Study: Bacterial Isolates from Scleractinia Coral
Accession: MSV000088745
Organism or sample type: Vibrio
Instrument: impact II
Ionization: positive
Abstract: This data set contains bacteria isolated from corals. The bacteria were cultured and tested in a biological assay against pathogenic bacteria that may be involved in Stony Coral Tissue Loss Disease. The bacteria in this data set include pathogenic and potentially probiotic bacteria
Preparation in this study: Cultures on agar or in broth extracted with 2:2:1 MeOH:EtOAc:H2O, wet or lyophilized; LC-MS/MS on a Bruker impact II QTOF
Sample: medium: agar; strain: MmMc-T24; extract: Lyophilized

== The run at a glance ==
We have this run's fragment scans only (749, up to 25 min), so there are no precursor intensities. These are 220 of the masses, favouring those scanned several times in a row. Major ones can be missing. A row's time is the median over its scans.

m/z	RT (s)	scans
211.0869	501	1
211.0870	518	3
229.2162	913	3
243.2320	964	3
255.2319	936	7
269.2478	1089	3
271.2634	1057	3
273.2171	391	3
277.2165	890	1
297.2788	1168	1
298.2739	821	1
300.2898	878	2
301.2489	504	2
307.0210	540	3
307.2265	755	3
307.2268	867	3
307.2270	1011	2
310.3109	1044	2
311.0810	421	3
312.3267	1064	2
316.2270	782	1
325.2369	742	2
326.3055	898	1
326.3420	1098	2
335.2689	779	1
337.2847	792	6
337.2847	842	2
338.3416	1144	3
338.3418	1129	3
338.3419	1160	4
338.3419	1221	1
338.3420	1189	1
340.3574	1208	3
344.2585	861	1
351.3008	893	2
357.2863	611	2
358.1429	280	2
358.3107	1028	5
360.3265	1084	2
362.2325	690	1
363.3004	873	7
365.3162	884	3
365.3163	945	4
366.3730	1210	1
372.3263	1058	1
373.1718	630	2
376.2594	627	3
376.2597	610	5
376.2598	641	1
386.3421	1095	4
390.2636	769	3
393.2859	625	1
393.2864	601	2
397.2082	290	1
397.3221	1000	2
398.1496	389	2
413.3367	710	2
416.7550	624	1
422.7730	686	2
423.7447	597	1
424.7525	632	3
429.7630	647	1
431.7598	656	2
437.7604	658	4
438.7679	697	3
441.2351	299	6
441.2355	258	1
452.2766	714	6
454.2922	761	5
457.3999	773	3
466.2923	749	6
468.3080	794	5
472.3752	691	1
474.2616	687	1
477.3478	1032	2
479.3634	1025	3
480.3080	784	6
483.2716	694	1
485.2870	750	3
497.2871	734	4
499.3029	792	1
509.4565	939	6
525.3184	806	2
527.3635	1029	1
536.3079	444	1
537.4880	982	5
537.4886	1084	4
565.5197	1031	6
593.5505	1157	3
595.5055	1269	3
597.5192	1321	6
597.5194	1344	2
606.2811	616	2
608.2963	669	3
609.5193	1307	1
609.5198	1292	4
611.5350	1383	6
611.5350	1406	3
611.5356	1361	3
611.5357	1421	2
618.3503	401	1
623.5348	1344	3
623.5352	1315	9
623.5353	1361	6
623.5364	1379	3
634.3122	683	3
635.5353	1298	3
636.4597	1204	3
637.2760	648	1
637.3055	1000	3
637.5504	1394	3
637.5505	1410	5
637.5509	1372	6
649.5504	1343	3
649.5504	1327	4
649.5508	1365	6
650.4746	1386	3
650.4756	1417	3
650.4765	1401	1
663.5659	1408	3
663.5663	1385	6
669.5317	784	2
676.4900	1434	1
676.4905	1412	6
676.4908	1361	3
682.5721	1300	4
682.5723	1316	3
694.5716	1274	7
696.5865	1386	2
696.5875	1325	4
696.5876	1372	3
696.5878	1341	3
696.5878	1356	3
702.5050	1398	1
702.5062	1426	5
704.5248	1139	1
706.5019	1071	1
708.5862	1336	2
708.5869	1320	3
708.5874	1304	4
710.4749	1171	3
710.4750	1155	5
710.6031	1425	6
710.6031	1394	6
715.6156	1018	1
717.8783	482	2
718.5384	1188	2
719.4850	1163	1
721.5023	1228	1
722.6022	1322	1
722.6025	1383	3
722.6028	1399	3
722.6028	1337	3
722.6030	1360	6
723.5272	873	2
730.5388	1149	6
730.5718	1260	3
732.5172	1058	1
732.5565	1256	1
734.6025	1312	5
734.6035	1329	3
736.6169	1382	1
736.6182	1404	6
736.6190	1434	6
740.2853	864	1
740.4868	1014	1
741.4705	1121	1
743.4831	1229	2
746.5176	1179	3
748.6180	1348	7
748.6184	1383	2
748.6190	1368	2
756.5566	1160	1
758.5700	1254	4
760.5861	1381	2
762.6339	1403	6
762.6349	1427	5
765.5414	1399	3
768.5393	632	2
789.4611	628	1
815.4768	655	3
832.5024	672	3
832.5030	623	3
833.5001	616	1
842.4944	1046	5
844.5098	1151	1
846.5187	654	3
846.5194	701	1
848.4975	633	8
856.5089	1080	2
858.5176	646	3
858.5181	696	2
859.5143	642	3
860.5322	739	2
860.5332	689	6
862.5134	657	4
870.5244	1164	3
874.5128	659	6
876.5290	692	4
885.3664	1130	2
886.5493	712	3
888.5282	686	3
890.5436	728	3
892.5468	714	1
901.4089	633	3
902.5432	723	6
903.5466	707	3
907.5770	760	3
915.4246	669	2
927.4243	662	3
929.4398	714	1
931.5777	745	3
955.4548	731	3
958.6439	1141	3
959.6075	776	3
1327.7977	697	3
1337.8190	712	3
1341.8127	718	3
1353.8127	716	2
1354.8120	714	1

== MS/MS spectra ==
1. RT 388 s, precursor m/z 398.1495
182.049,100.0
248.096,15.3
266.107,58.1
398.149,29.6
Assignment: [M+H]+ of C16H23N5O5S; best candidate, uncertain: 2-Methylthioribosyl-trans-zeatin, CSc1nc(NCC=C(C)CO)c2ncn(C3OC(CO)C(O)C3O)c2n1.
Ranked candidates for C16H23N5O5S [M+H]+: 70% 2-Methylthioribosyl-trans-zeatin, CSc1nc(NCC=C(C)CO)c2ncn(C3OC(CO)C(O)C3O)c2n1 | 30% something else
Peaks: 398.149 precursor | 266.107 C11H16N5OS+ (loss of C5H8O4) | 248.096 C11H14N5S+ (loss of C5H10O5) | 182.049 C6H8N5S+

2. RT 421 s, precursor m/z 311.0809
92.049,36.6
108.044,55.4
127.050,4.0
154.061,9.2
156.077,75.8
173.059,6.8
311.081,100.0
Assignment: [M+H]+ of Sulfadimethoxine (C12H14N4O4S); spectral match. COc1cc(NS(=O)(=O)c2ccc(N)cc2)nc(OC)n1.
Peaks: 311.081 precursor | 156.077 C6H10N3O2+ (piece *Nc1cc(OC)nc(OC)n1) | 154.061 C6H8N3O2+ (piece *Nc1cc(OC)nc(OC)n1) | 127.050 C5H7N2O2+ (loss of C7H8N2O2S) | 108.044 C6H6NO+ | 92.049 C6H6N+ (piece *c1ccc(N)cc1)

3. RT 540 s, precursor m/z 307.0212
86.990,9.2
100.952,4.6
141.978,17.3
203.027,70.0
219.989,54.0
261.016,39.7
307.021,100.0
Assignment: [M+H]+ of C13H10N2O3S2; best candidate, uncertain: O=C(O)C1CSC(c2csc(-c3ccccc3O)n2)=N1. Class: Carboxylic acids and derivatives.
Ranked candidates for C13H10N2O3S2 [M+H]+: 54% O=C(O)C1CSC(c2csc(-c3ccccc3O)n2)=N1 | 6% C=COc1ccc2nc(C3=NC(C(=O)O)CS3)sc2c1 | 3% O=C(O)C1CSC(C=Cc2nc3ccc(O)cc3s2)=N1 | 37% something else
Peaks: 307.021 precursor | 261.016 C12H9N2OS2+ (loss of CH2O2) | 219.989 C10H6NOS2+ (loss of C3H5NO2) | 203.027 C10H7N2OS+ (loss of C3H4O2S) | 141.978 C5H4NS2+ (loss of C8H7NO3) | 100.952 C3HS2+ | 86.990 C3H3OS+

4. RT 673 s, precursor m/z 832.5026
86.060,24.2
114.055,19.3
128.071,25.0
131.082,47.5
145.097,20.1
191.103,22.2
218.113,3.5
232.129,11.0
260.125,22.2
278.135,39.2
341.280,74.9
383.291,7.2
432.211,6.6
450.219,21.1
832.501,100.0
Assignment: [M+H]+ of C38H69N7O13; probably CCCCCCCCCCCCCC(=O)NC(CCCN(O)C(C)=O)C(=O)NC(CCCN(O)C(C)=O)C(=O)NC(CO)C(=O)NC(CCCN(O)C(C)=O)C(=O)O or a near isomer. Class: Carboxylic acids and derivatives.
Peaks: 832.501 precursor | 341.280 C19H37N2O3+ | 278.135 C10H20N3O6+ | 218.113 C8H16N3O4+ | 191.103 C7H15N2O4+ | 145.097 C6H13N2O2+ | 131.082 C5H11N2O2+ | 128.071 C6H10NO2+ | 114.055 C5H8NO2+ | 86.060 C4H8NO+

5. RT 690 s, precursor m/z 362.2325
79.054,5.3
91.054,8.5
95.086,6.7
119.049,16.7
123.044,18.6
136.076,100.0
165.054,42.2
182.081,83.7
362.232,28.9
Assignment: A weak lead: FA 12:1 amide of tyrosine, C21H31NO4, [M+H]+.
Peaks: 362.232 precursor | 182.081 C9H12NO3+ (loss of C12H20O) | 165.054 C9H9O3+ (loss of C12H23NO) | 136.076 C8H10NO+ | 123.044 C7H7O2+ | 119.049 C8H7O+ | 95.086 C7H11+ | 91.054 C7H7+ | 79.054 C6H7+

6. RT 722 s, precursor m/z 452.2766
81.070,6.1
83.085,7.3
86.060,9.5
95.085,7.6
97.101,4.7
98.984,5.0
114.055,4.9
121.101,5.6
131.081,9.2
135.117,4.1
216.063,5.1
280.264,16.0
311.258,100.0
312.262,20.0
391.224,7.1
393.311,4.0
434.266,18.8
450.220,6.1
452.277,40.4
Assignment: [M+H]+ of LPE 16:1, C21H42NO7P (rule-based lipid annotation). Double-bond position and branching are not determined.
Peaks: 452.277 precursor | 434.266 C21H41NO6P+ (loss of H2O) | 391.224 C19H36O6P+ (loss of C2H7NO) | 311.258 C19H35O3+ (loss of C2H8NO4P) | 280.264 C18H34NO+ (loss of C3H9O6P) | 216.063 C5H15NO6P+ | 135.117 C10H15+ | 121.101 C9H13+ | 114.055 C5H8NO2+ | 98.984 H4O4P+ | 97.101 C7H13+ | 95.085 C7H11+ | 86.060 C4H8NO+ | 83.085 C6H11+ | 81.070 C6H9+

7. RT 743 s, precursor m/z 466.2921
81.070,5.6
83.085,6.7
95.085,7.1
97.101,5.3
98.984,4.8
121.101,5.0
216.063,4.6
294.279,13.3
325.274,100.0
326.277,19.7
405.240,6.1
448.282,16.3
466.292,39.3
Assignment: lysophosphatidylethanolamine; LPE 17:1; C22H44NO7P; [M+H]+. Double-bond position and branching are not determined.
Peaks: 466.292 precursor | 448.282 C22H43NO6P+ (loss of H2O) | 405.240 C20H38O6P+ (loss of C2H7NO) | 325.274 C20H37O3+ (loss of C2H8NO4P) | 294.279 C19H36NO+ (loss of C3H9O6P) | 216.063 C5H15NO6P+ | 121.101 C9H13+ | 98.984 H4O4P+ | 97.101 C7H13+ | 95.085 C7H11+ | 83.085 C6H11+ | 81.070 C6H9+

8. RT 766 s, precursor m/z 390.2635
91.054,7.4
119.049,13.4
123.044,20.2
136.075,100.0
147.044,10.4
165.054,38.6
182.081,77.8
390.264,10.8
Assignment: A weak lead: FA 14:1 amide of tyrosine, C23H35NO4, [M+H]+.
Peaks: 390.264 precursor | 182.081 C9H12NO3+ | 165.054 C9H9O3+ | 147.044 C9H7O2+ | 136.075 C8H10NO+ | 123.044 C7H7O2+ | 119.049 C8H7O+ | 91.054 C7H7+

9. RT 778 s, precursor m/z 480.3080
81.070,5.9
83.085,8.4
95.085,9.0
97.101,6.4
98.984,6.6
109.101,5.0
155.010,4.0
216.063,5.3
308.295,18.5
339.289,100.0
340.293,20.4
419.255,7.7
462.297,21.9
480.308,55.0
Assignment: [M+H]+ of LPE 18:1, C23H46NO7P (rule-based lipid annotation).
Peaks: 480.308 precursor | 462.297 C23H45NO6P+ (loss of H2O) | 419.255 C21H40O6P+ (loss of C2H7NO) | 339.289 C21H39O3+ (loss of C2H8NO4P) | 308.295 C20H38NO+ (loss of C3H9O6P) | 216.063 C5H15NO6P+ | 155.010 C3H8O5P+ | 109.101 C8H13+ | 98.984 H4O4P+ | 97.101 C7H13+ | 95.085 C7H11+ | 83.085 C6H11+ | 81.070 C6H9+

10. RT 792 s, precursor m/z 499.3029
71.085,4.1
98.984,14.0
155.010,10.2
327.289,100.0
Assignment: A weak lead: LPG 17:0, C23H47O9P, [M+H]+.
Peaks: 327.289 C20H39O3+ (loss of C3H9O6P) | 155.010 C3H8O5P+ | 98.984 H4O4P+ | 71.085 C5H11+

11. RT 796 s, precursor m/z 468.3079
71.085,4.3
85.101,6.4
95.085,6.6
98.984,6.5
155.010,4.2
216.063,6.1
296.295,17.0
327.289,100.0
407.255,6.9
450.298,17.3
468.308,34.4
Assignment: Lipid: LPE 17:0 (C22H46NO7P, [M+H]+). Branching and the place of the chain on the backbone are not determined.
Peaks: 468.308 precursor | 450.298 C22H45NO6P+ (loss of H2O) | 407.255 C20H40O6P+ (loss of C2H7NO) | 327.289 C20H39O3+ (loss of C2H8NO4P) | 296.295 C19H38NO+ (loss of C3H9O6P) | 216.063 C5H15NO6P+ | 155.010 C3H8O5P+ | 98.984 H4O4P+ | 95.085 C7H11+ | 85.101 C6H13+ | 71.085 C5H11+

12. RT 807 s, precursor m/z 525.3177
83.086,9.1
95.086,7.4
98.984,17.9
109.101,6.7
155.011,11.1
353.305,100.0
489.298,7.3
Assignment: A weak lead: LPG 19:1, C25H49O9P, [M+H]+.
Peaks: 489.298 C25H46O7P+ (loss of 2 H2O) | 353.305 C22H41O3+ (loss of C3H9O6P) | 155.011 C3H8O5P+ | 109.101 C8H13+ | 98.984 H4O4P+ | 95.086 C7H11+ | 83.086 C6H11+

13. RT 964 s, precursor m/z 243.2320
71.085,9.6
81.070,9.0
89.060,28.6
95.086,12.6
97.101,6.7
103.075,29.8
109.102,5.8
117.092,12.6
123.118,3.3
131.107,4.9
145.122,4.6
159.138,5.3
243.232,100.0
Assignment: [M+H]+ of C15H30O2; probably Pentadecanoic acid, CCCCCCCCCCCCCCC(=O)O or a near isomer. Class: Fatty Acyls.
Ranked candidates for C15H30O2 [M+H]+: 39% Pentadecanoic acid, CCCCCCCCCCCCCCC(=O)O | 7% Methyl tetradecanoate, CCCCCCCCCCCCCC(=O)OC | 54% something else
Peaks: 243.232 precursor | 159.138 C9H19O2+ (loss of C6H12) | 145.122 C8H17O2+ (loss of C7H14) | 131.107 C7H15O2+ (loss of C8H16) | 117.092 C6H13O2+ (loss of C9H18) | 109.102 C8H13+ | 103.075 C5H11O2+ (loss of C10H20) | 97.101 C7H13+ (loss of C8H18O2) | 95.086 C7H11+ | 81.070 C6H9+ | 71.085 C5H11+ (loss of C10H20O2)

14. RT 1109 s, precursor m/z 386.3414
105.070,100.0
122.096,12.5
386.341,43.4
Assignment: A weak lead: FA 18:1 amide of phenethylamine, C26H43NO, [M+H]+.
Peaks: 386.341 precursor | 122.096 C8H12N+ | 105.070 C8H9+

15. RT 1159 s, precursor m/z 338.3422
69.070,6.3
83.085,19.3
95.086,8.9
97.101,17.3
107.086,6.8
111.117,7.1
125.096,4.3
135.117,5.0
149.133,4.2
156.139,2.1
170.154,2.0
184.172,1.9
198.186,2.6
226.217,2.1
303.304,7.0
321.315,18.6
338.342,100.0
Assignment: [M+H]+ of C22H43NO. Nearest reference: FA 22:1 amide; the fit is partial. Class: fatty acid amide.
Peaks: 338.342 precursor | 321.315 C22H41O+ (loss of NH3) | 303.304 C22H39+ (loss of H2O + NH3) | 149.133 C11H17+ | 135.117 C10H15+ | 111.117 C8H15+ | 107.086 C8H11+ | 97.101 C7H13+ | 95.086 C7H11+ | 83.085 C6H11+ | 69.070 C5H9+

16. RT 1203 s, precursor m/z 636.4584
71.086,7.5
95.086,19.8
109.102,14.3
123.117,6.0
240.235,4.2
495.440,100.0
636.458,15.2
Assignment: [M+H]+ of PE 28:0, C33H66NO8P (rule-based lipid annotation). Only the total of carbons and double bonds is known.
Peaks: 636.458 precursor | 495.440 C31H59O4+ (loss of C2H8NO4P) | 123.117 C9H15+ | 109.102 C8H13+ | 95.086 C7H11+ | 71.086 C5H11+

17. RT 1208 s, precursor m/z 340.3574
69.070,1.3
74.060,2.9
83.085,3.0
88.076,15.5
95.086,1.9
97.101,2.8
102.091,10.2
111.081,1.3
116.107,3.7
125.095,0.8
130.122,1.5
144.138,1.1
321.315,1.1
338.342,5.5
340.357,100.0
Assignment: [M+H]+ of C22H45NO; a weak lead is Docosanamide, CCCCCCCCCCCCCCCCCCCCCC(N)=O or something close to it. Class: Fatty Acyls.
Peaks: 340.357 precursor | 144.138 C8H18NO+ (loss of C14H28) | 130.122 C7H16NO+ | 125.095 C8H13O+ | 116.107 C6H14NO+ | 111.081 C7H11O+ | 102.091 C5H12NO+ | 97.101 C7H13+ | 95.086 C7H11+ | 88.076 C4H10NO+ | 83.085 C6H11+ | 74.060 C3H8NO+ | 69.070 C5H9+

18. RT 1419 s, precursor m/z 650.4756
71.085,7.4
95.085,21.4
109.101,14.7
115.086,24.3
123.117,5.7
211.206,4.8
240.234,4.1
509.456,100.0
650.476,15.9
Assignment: [M+H]+ of PE 29:0, C34H68NO8P (rule-based lipid annotation).
Peaks: 650.476 precursor | 509.456 C32H61O4+ (loss of C2H8NO4P) | 211.206 C14H27O+ | 123.117 C9H15+ | 109.101 C8H13+ | 95.085 C7H11+ | 71.085 C5H11+

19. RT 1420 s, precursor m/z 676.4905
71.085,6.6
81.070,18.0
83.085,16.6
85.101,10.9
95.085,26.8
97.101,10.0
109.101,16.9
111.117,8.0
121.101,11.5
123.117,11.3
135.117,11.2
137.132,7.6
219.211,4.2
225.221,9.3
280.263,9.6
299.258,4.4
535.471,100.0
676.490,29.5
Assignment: Level 3: PE 31:1 | C36H70NO8P | [M+H]+.
Peaks: 676.490 precursor | 535.471 C34H63O4+ (loss of C2H8NO4P) | 299.258 C18H35O3+ | 280.263 C18H34NO+ | 225.221 C15H29O+ | 219.211 C16H27+ | 137.132 C10H17+ | 135.117 C10H15+ | 123.117 C9H15+ | 121.101 C9H13+ | 111.117 C8H15+ | 109.101 C8H13+ | 97.101 C7H13+ | 95.085 C7H11+ | 85.101 C6H13+ | 83.085 C6H11+ | 81.070 C6H9+ | 71.085 C5H11+

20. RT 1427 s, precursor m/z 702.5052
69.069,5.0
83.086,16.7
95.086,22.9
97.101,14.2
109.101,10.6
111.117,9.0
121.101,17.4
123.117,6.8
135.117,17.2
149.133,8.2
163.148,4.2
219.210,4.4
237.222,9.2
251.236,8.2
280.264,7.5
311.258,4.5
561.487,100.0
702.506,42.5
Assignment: [M+H]+ of PE 33:2, C38H72NO8P (rule-based lipid annotation).
Peaks: 702.506 precursor | 561.487 C36H65O4+ (loss of C2H8NO4P) | 311.258 C19H35O3+ | 280.264 C18H34NO+ | 251.236 C17H31O+ | 237.222 C16H29O+ | 219.210 C16H27+ | 163.148 C12H19+ | 149.133 C11H17+ | 135.117 C10H15+ | 123.117 C9H15+ | 121.101 C9H13+ | 111.117 C8H15+ | 109.101 C8H13+ | 97.101 C7H13+ | 95.086 C7H11+ | 83.086 C6H11+ | 69.069 C5H9+

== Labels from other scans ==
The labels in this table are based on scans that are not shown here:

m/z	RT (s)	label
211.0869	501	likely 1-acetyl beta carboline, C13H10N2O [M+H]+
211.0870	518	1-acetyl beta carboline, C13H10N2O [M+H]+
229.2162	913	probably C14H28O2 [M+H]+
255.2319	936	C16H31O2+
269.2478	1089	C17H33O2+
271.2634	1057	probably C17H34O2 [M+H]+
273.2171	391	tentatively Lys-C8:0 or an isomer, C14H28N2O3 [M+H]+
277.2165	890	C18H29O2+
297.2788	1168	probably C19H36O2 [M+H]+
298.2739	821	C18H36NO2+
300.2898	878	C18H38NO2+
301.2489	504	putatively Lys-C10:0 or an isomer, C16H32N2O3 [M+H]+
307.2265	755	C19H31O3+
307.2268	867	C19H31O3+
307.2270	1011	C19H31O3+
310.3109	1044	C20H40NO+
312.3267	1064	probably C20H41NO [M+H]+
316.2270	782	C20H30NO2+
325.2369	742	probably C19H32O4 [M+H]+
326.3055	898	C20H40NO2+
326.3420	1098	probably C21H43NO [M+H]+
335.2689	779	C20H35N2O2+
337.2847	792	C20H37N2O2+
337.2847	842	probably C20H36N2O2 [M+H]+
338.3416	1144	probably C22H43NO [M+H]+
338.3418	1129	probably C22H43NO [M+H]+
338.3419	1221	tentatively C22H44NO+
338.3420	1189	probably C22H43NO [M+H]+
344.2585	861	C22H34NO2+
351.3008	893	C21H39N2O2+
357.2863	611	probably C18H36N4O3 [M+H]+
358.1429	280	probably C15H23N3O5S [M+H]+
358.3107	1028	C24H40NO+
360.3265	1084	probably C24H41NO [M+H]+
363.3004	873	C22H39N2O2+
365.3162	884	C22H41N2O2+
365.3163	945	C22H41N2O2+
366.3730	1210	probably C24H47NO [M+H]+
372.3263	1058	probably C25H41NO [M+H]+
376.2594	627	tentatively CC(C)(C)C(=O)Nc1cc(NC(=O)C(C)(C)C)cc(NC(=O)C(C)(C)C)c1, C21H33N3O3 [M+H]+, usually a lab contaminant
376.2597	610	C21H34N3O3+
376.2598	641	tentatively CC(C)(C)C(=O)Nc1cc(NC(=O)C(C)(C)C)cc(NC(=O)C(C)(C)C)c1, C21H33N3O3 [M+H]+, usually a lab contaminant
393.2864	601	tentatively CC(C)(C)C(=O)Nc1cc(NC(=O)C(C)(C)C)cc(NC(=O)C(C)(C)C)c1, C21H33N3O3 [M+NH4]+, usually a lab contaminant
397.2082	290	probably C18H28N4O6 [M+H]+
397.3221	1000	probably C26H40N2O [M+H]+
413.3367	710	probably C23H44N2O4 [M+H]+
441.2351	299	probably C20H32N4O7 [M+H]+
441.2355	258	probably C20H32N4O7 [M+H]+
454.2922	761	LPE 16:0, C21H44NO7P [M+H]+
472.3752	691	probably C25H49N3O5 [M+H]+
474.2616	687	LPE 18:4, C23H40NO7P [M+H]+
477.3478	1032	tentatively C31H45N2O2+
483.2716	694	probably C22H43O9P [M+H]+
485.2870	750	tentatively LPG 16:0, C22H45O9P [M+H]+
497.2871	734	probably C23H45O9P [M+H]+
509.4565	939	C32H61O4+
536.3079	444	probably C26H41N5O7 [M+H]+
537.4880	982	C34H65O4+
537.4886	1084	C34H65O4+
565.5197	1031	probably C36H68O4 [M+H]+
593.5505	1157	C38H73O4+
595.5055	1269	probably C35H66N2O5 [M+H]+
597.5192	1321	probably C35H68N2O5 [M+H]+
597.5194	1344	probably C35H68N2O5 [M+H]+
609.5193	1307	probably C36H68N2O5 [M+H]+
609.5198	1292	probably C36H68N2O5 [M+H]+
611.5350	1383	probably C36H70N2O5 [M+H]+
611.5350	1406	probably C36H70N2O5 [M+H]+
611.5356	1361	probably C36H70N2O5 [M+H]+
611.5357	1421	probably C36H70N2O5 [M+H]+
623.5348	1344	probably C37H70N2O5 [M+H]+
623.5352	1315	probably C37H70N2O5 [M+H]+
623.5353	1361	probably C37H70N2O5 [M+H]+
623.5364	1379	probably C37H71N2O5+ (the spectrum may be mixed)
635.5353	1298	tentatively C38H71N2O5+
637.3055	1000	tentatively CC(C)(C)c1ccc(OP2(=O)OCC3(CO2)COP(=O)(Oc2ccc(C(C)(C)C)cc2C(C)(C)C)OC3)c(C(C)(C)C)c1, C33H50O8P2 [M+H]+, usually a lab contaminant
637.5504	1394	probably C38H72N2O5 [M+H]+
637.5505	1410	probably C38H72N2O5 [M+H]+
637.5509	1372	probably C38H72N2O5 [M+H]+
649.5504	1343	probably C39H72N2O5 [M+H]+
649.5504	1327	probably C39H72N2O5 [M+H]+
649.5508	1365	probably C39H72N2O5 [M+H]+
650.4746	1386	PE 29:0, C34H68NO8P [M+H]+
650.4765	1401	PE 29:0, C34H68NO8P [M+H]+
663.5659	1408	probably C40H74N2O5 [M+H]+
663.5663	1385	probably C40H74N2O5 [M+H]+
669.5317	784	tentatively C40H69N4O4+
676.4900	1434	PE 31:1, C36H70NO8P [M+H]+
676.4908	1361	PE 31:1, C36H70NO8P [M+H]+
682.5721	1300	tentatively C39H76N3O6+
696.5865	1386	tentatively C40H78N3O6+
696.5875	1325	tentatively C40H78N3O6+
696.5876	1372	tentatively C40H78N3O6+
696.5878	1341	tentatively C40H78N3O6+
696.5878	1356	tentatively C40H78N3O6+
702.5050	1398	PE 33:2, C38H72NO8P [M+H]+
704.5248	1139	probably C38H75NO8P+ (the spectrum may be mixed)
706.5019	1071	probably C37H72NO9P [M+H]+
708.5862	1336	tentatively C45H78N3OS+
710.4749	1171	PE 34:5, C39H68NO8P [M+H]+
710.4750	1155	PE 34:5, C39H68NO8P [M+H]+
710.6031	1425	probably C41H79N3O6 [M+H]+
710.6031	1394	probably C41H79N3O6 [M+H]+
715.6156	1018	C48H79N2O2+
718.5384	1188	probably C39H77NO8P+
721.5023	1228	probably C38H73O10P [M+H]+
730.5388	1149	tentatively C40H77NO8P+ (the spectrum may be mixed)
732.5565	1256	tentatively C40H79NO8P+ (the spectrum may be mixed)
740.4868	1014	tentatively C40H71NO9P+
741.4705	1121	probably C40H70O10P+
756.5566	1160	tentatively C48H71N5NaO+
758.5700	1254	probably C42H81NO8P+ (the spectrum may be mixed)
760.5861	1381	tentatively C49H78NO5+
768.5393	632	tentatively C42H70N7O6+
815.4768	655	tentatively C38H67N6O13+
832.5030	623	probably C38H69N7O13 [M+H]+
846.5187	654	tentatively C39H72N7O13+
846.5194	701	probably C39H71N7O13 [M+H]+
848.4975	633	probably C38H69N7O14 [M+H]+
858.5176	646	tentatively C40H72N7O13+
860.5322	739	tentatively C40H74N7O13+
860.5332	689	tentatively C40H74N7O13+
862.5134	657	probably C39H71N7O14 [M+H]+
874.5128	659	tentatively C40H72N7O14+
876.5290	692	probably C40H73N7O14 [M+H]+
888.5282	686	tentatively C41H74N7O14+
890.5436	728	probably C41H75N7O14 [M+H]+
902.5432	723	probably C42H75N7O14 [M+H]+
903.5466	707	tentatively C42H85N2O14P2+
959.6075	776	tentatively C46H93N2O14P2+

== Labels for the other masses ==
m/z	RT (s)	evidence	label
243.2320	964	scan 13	likely Pentadecanoic acid or an isomer, C15H30O2 [M+H]+
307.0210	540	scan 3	tentatively O=C(O)C1CSC(c2csc(-c3ccccc3O)n2)=N1, C13H10N2O3S2 [M+H]+
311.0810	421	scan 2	putatively Sulfadimethoxine, C12H14N4O4S [M+H]+, often an added standard
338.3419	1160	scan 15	tentatively FA 22:1 amide or an isomer, C22H43NO [M+H]+, usually a lab contaminant
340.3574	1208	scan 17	tentatively Docosanamide or an isomer, C22H45NO [M+H]+, usually a lab contaminant
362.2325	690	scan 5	tentatively FA 12:1 amide of tyrosine, C21H31NO4 [M+H]+
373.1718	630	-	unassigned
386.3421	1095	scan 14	tentatively FA 18:1 amide of phenethylamine, C26H43NO [M+H]+
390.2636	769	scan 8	tentatively FA 14:1 amide of tyrosine, C23H35NO4 [M+H]+
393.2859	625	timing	probably [M+NH4]+ of the molecule that gives 376.2594 (C21H33N3O3), usually a lab contaminant
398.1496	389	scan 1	tentatively 2-Methylthioribosyl-trans-zeatin, C16H23N5O5S [M+H]+
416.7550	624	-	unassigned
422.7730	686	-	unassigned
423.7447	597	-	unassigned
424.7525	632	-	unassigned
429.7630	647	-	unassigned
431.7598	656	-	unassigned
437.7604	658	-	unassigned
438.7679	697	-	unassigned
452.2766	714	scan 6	LPE 16:1, C21H42NO7P [M+H]+
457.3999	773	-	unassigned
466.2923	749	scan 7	LPE 17:1, C22H44NO7P [M+H]+
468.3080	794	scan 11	LPE 17:0, C22H46NO7P [M+H]+
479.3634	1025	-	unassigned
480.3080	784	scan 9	LPE 18:1, C23H46NO7P [M+H]+
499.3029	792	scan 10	tentatively LPG 17:0, C23H47O9P [M+H]+
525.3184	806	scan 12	tentatively LPG 19:1, C25H49O9P [M+H]+
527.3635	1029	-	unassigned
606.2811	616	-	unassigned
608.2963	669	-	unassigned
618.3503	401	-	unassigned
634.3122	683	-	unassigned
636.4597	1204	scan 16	PE 28:0, C33H66NO8P [M+H]+
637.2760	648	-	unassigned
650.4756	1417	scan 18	PE 29:0, C34H68NO8P [M+H]+
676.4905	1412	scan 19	PE 31:1, C36H70NO8P [M+H]+
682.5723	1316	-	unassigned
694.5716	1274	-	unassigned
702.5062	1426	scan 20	PE 33:2, C38H72NO8P [M+H]+
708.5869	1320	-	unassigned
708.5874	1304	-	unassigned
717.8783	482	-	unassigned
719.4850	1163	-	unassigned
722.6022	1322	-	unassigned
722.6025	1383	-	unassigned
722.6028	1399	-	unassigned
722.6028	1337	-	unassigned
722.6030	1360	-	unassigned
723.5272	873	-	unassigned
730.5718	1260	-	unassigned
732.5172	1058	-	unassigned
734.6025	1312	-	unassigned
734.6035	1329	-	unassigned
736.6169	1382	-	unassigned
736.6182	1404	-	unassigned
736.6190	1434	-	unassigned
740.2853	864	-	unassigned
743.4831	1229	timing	probably [M+Na]+ of the molecule that gives 721.5023 (C38H73O10P)
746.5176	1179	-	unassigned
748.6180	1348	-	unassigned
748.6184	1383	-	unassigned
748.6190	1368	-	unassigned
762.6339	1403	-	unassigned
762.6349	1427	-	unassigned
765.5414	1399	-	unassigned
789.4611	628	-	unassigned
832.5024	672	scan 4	likely CCCCCCCCCCCCCC(=O)NC(CCCN(O)C(C)=O)C(=O)NC(CCCN(O)C(C)=O)C(=O)NC(CO)C(=O)NC(CCCN(O)C(C)=O)C(=O)O or an isomer, C38H69N7O13 [M+H]+
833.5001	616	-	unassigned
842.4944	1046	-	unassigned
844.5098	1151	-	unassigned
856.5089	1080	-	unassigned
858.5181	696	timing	probably [M+H-H2O]+ of the molecule that gives 876.5290 (C40H73N7O14)
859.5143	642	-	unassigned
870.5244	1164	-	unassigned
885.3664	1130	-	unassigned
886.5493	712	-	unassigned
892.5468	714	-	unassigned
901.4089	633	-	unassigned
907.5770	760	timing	probably [2M+H]+ of the molecule that gives 454.2922 (LPE 16:0)
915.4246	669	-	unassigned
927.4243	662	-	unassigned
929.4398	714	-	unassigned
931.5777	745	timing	probably [2M+H]+ of the molecule that gives 466.2923 (LPE 17:1)
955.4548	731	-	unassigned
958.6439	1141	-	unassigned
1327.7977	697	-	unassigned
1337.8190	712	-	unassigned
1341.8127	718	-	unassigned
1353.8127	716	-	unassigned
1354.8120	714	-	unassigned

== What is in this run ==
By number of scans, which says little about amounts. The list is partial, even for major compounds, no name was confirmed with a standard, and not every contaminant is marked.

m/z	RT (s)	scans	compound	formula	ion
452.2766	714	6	LPE 16:1	C21H42NO7P	[M+H]+
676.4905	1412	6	PE 31:1	C36H70NO8P	[M+H]+
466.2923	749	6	LPE 17:1	C22H44NO7P	[M+H]+
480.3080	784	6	LPE 18:1	C23H46NO7P	[M+H]+
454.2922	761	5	LPE 16:0	C21H44NO7P	[M+H]+
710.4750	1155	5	PE 34:5	C39H68NO8P	[M+H]+
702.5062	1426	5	PE 33:2	C38H72NO8P	[M+H]+
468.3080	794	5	LPE 17:0	C22H46NO7P	[M+H]+
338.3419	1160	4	tentatively FA 22:1 amide or an isomer, usually a lab contaminant	C22H43NO	[M+H]+
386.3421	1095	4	tentatively FA 18:1 amide of phenethylamine	C26H43NO	[M+H]+
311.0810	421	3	putatively Sulfadimethoxine, often an added standard	C12H14N4O4S	[M+H]+
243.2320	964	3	likely Pentadecanoic acid or an isomer	C15H30O2	[M+H]+
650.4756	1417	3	PE 29:0	C34H68NO8P	[M+H]+
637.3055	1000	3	tentatively CC(C)(C)c1ccc(OP2(=O)OCC3(CO2)COP(=O)(Oc2ccc(C(C)(C)C)cc2C(C)(C)C)OC3)c(C(C)(C)C)c1, usually a lab contaminant	C33H50O8P2	[M+H]+
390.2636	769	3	tentatively FA 14:1 amide of tyrosine	C23H35NO4	[M+H]+
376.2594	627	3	tentatively CC(C)(C)C(=O)Nc1cc(NC(=O)C(C)(C)C)cc(NC(=O)C(C)(C)C)c1, usually a lab contaminant	C21H33N3O3	[M+H]+
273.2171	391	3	tentatively Lys-C8:0 or an isomer	C14H28N2O3	[M+H]+
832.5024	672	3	likely CCCCCCCCCCCCCC(=O)NC(CCCN(O)C(C)=O)C(=O)NC(CCCN(O)C(C)=O)C(=O)NC(CO)C(=O)NC(CCCN(O)C(C)=O)C(=O)O or an isomer	C38H69N7O13	[M+H]+
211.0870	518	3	1-acetyl beta carboline	C13H10N2O	[M+H]+
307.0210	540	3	tentatively O=C(O)C1CSC(c2csc(-c3ccccc3O)n2)=N1	C13H10N2O3S2	[M+H]+
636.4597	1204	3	PE 28:0	C33H66NO8P	[M+H]+
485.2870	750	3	tentatively LPG 16:0	C22H45O9P	[M+H]+
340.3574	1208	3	tentatively Docosanamide or an isomer, usually a lab contaminant	C22H45NO	[M+H]+
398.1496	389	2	tentatively 2-Methylthioribosyl-trans-zeatin	C16H23N5O5S	[M+H]+
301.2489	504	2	putatively Lys-C10:0 or an isomer	C16H32N2O3	[M+H]+
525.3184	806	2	tentatively LPG 19:1	C25H49O9P	[M+H]+
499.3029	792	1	tentatively LPG 17:0	C23H47O9P	[M+H]+
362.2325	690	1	tentatively FA 12:1 amide of tyrosine	C21H31NO4	[M+H]+
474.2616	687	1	LPE 18:4	C23H40NO7P	[M+H]+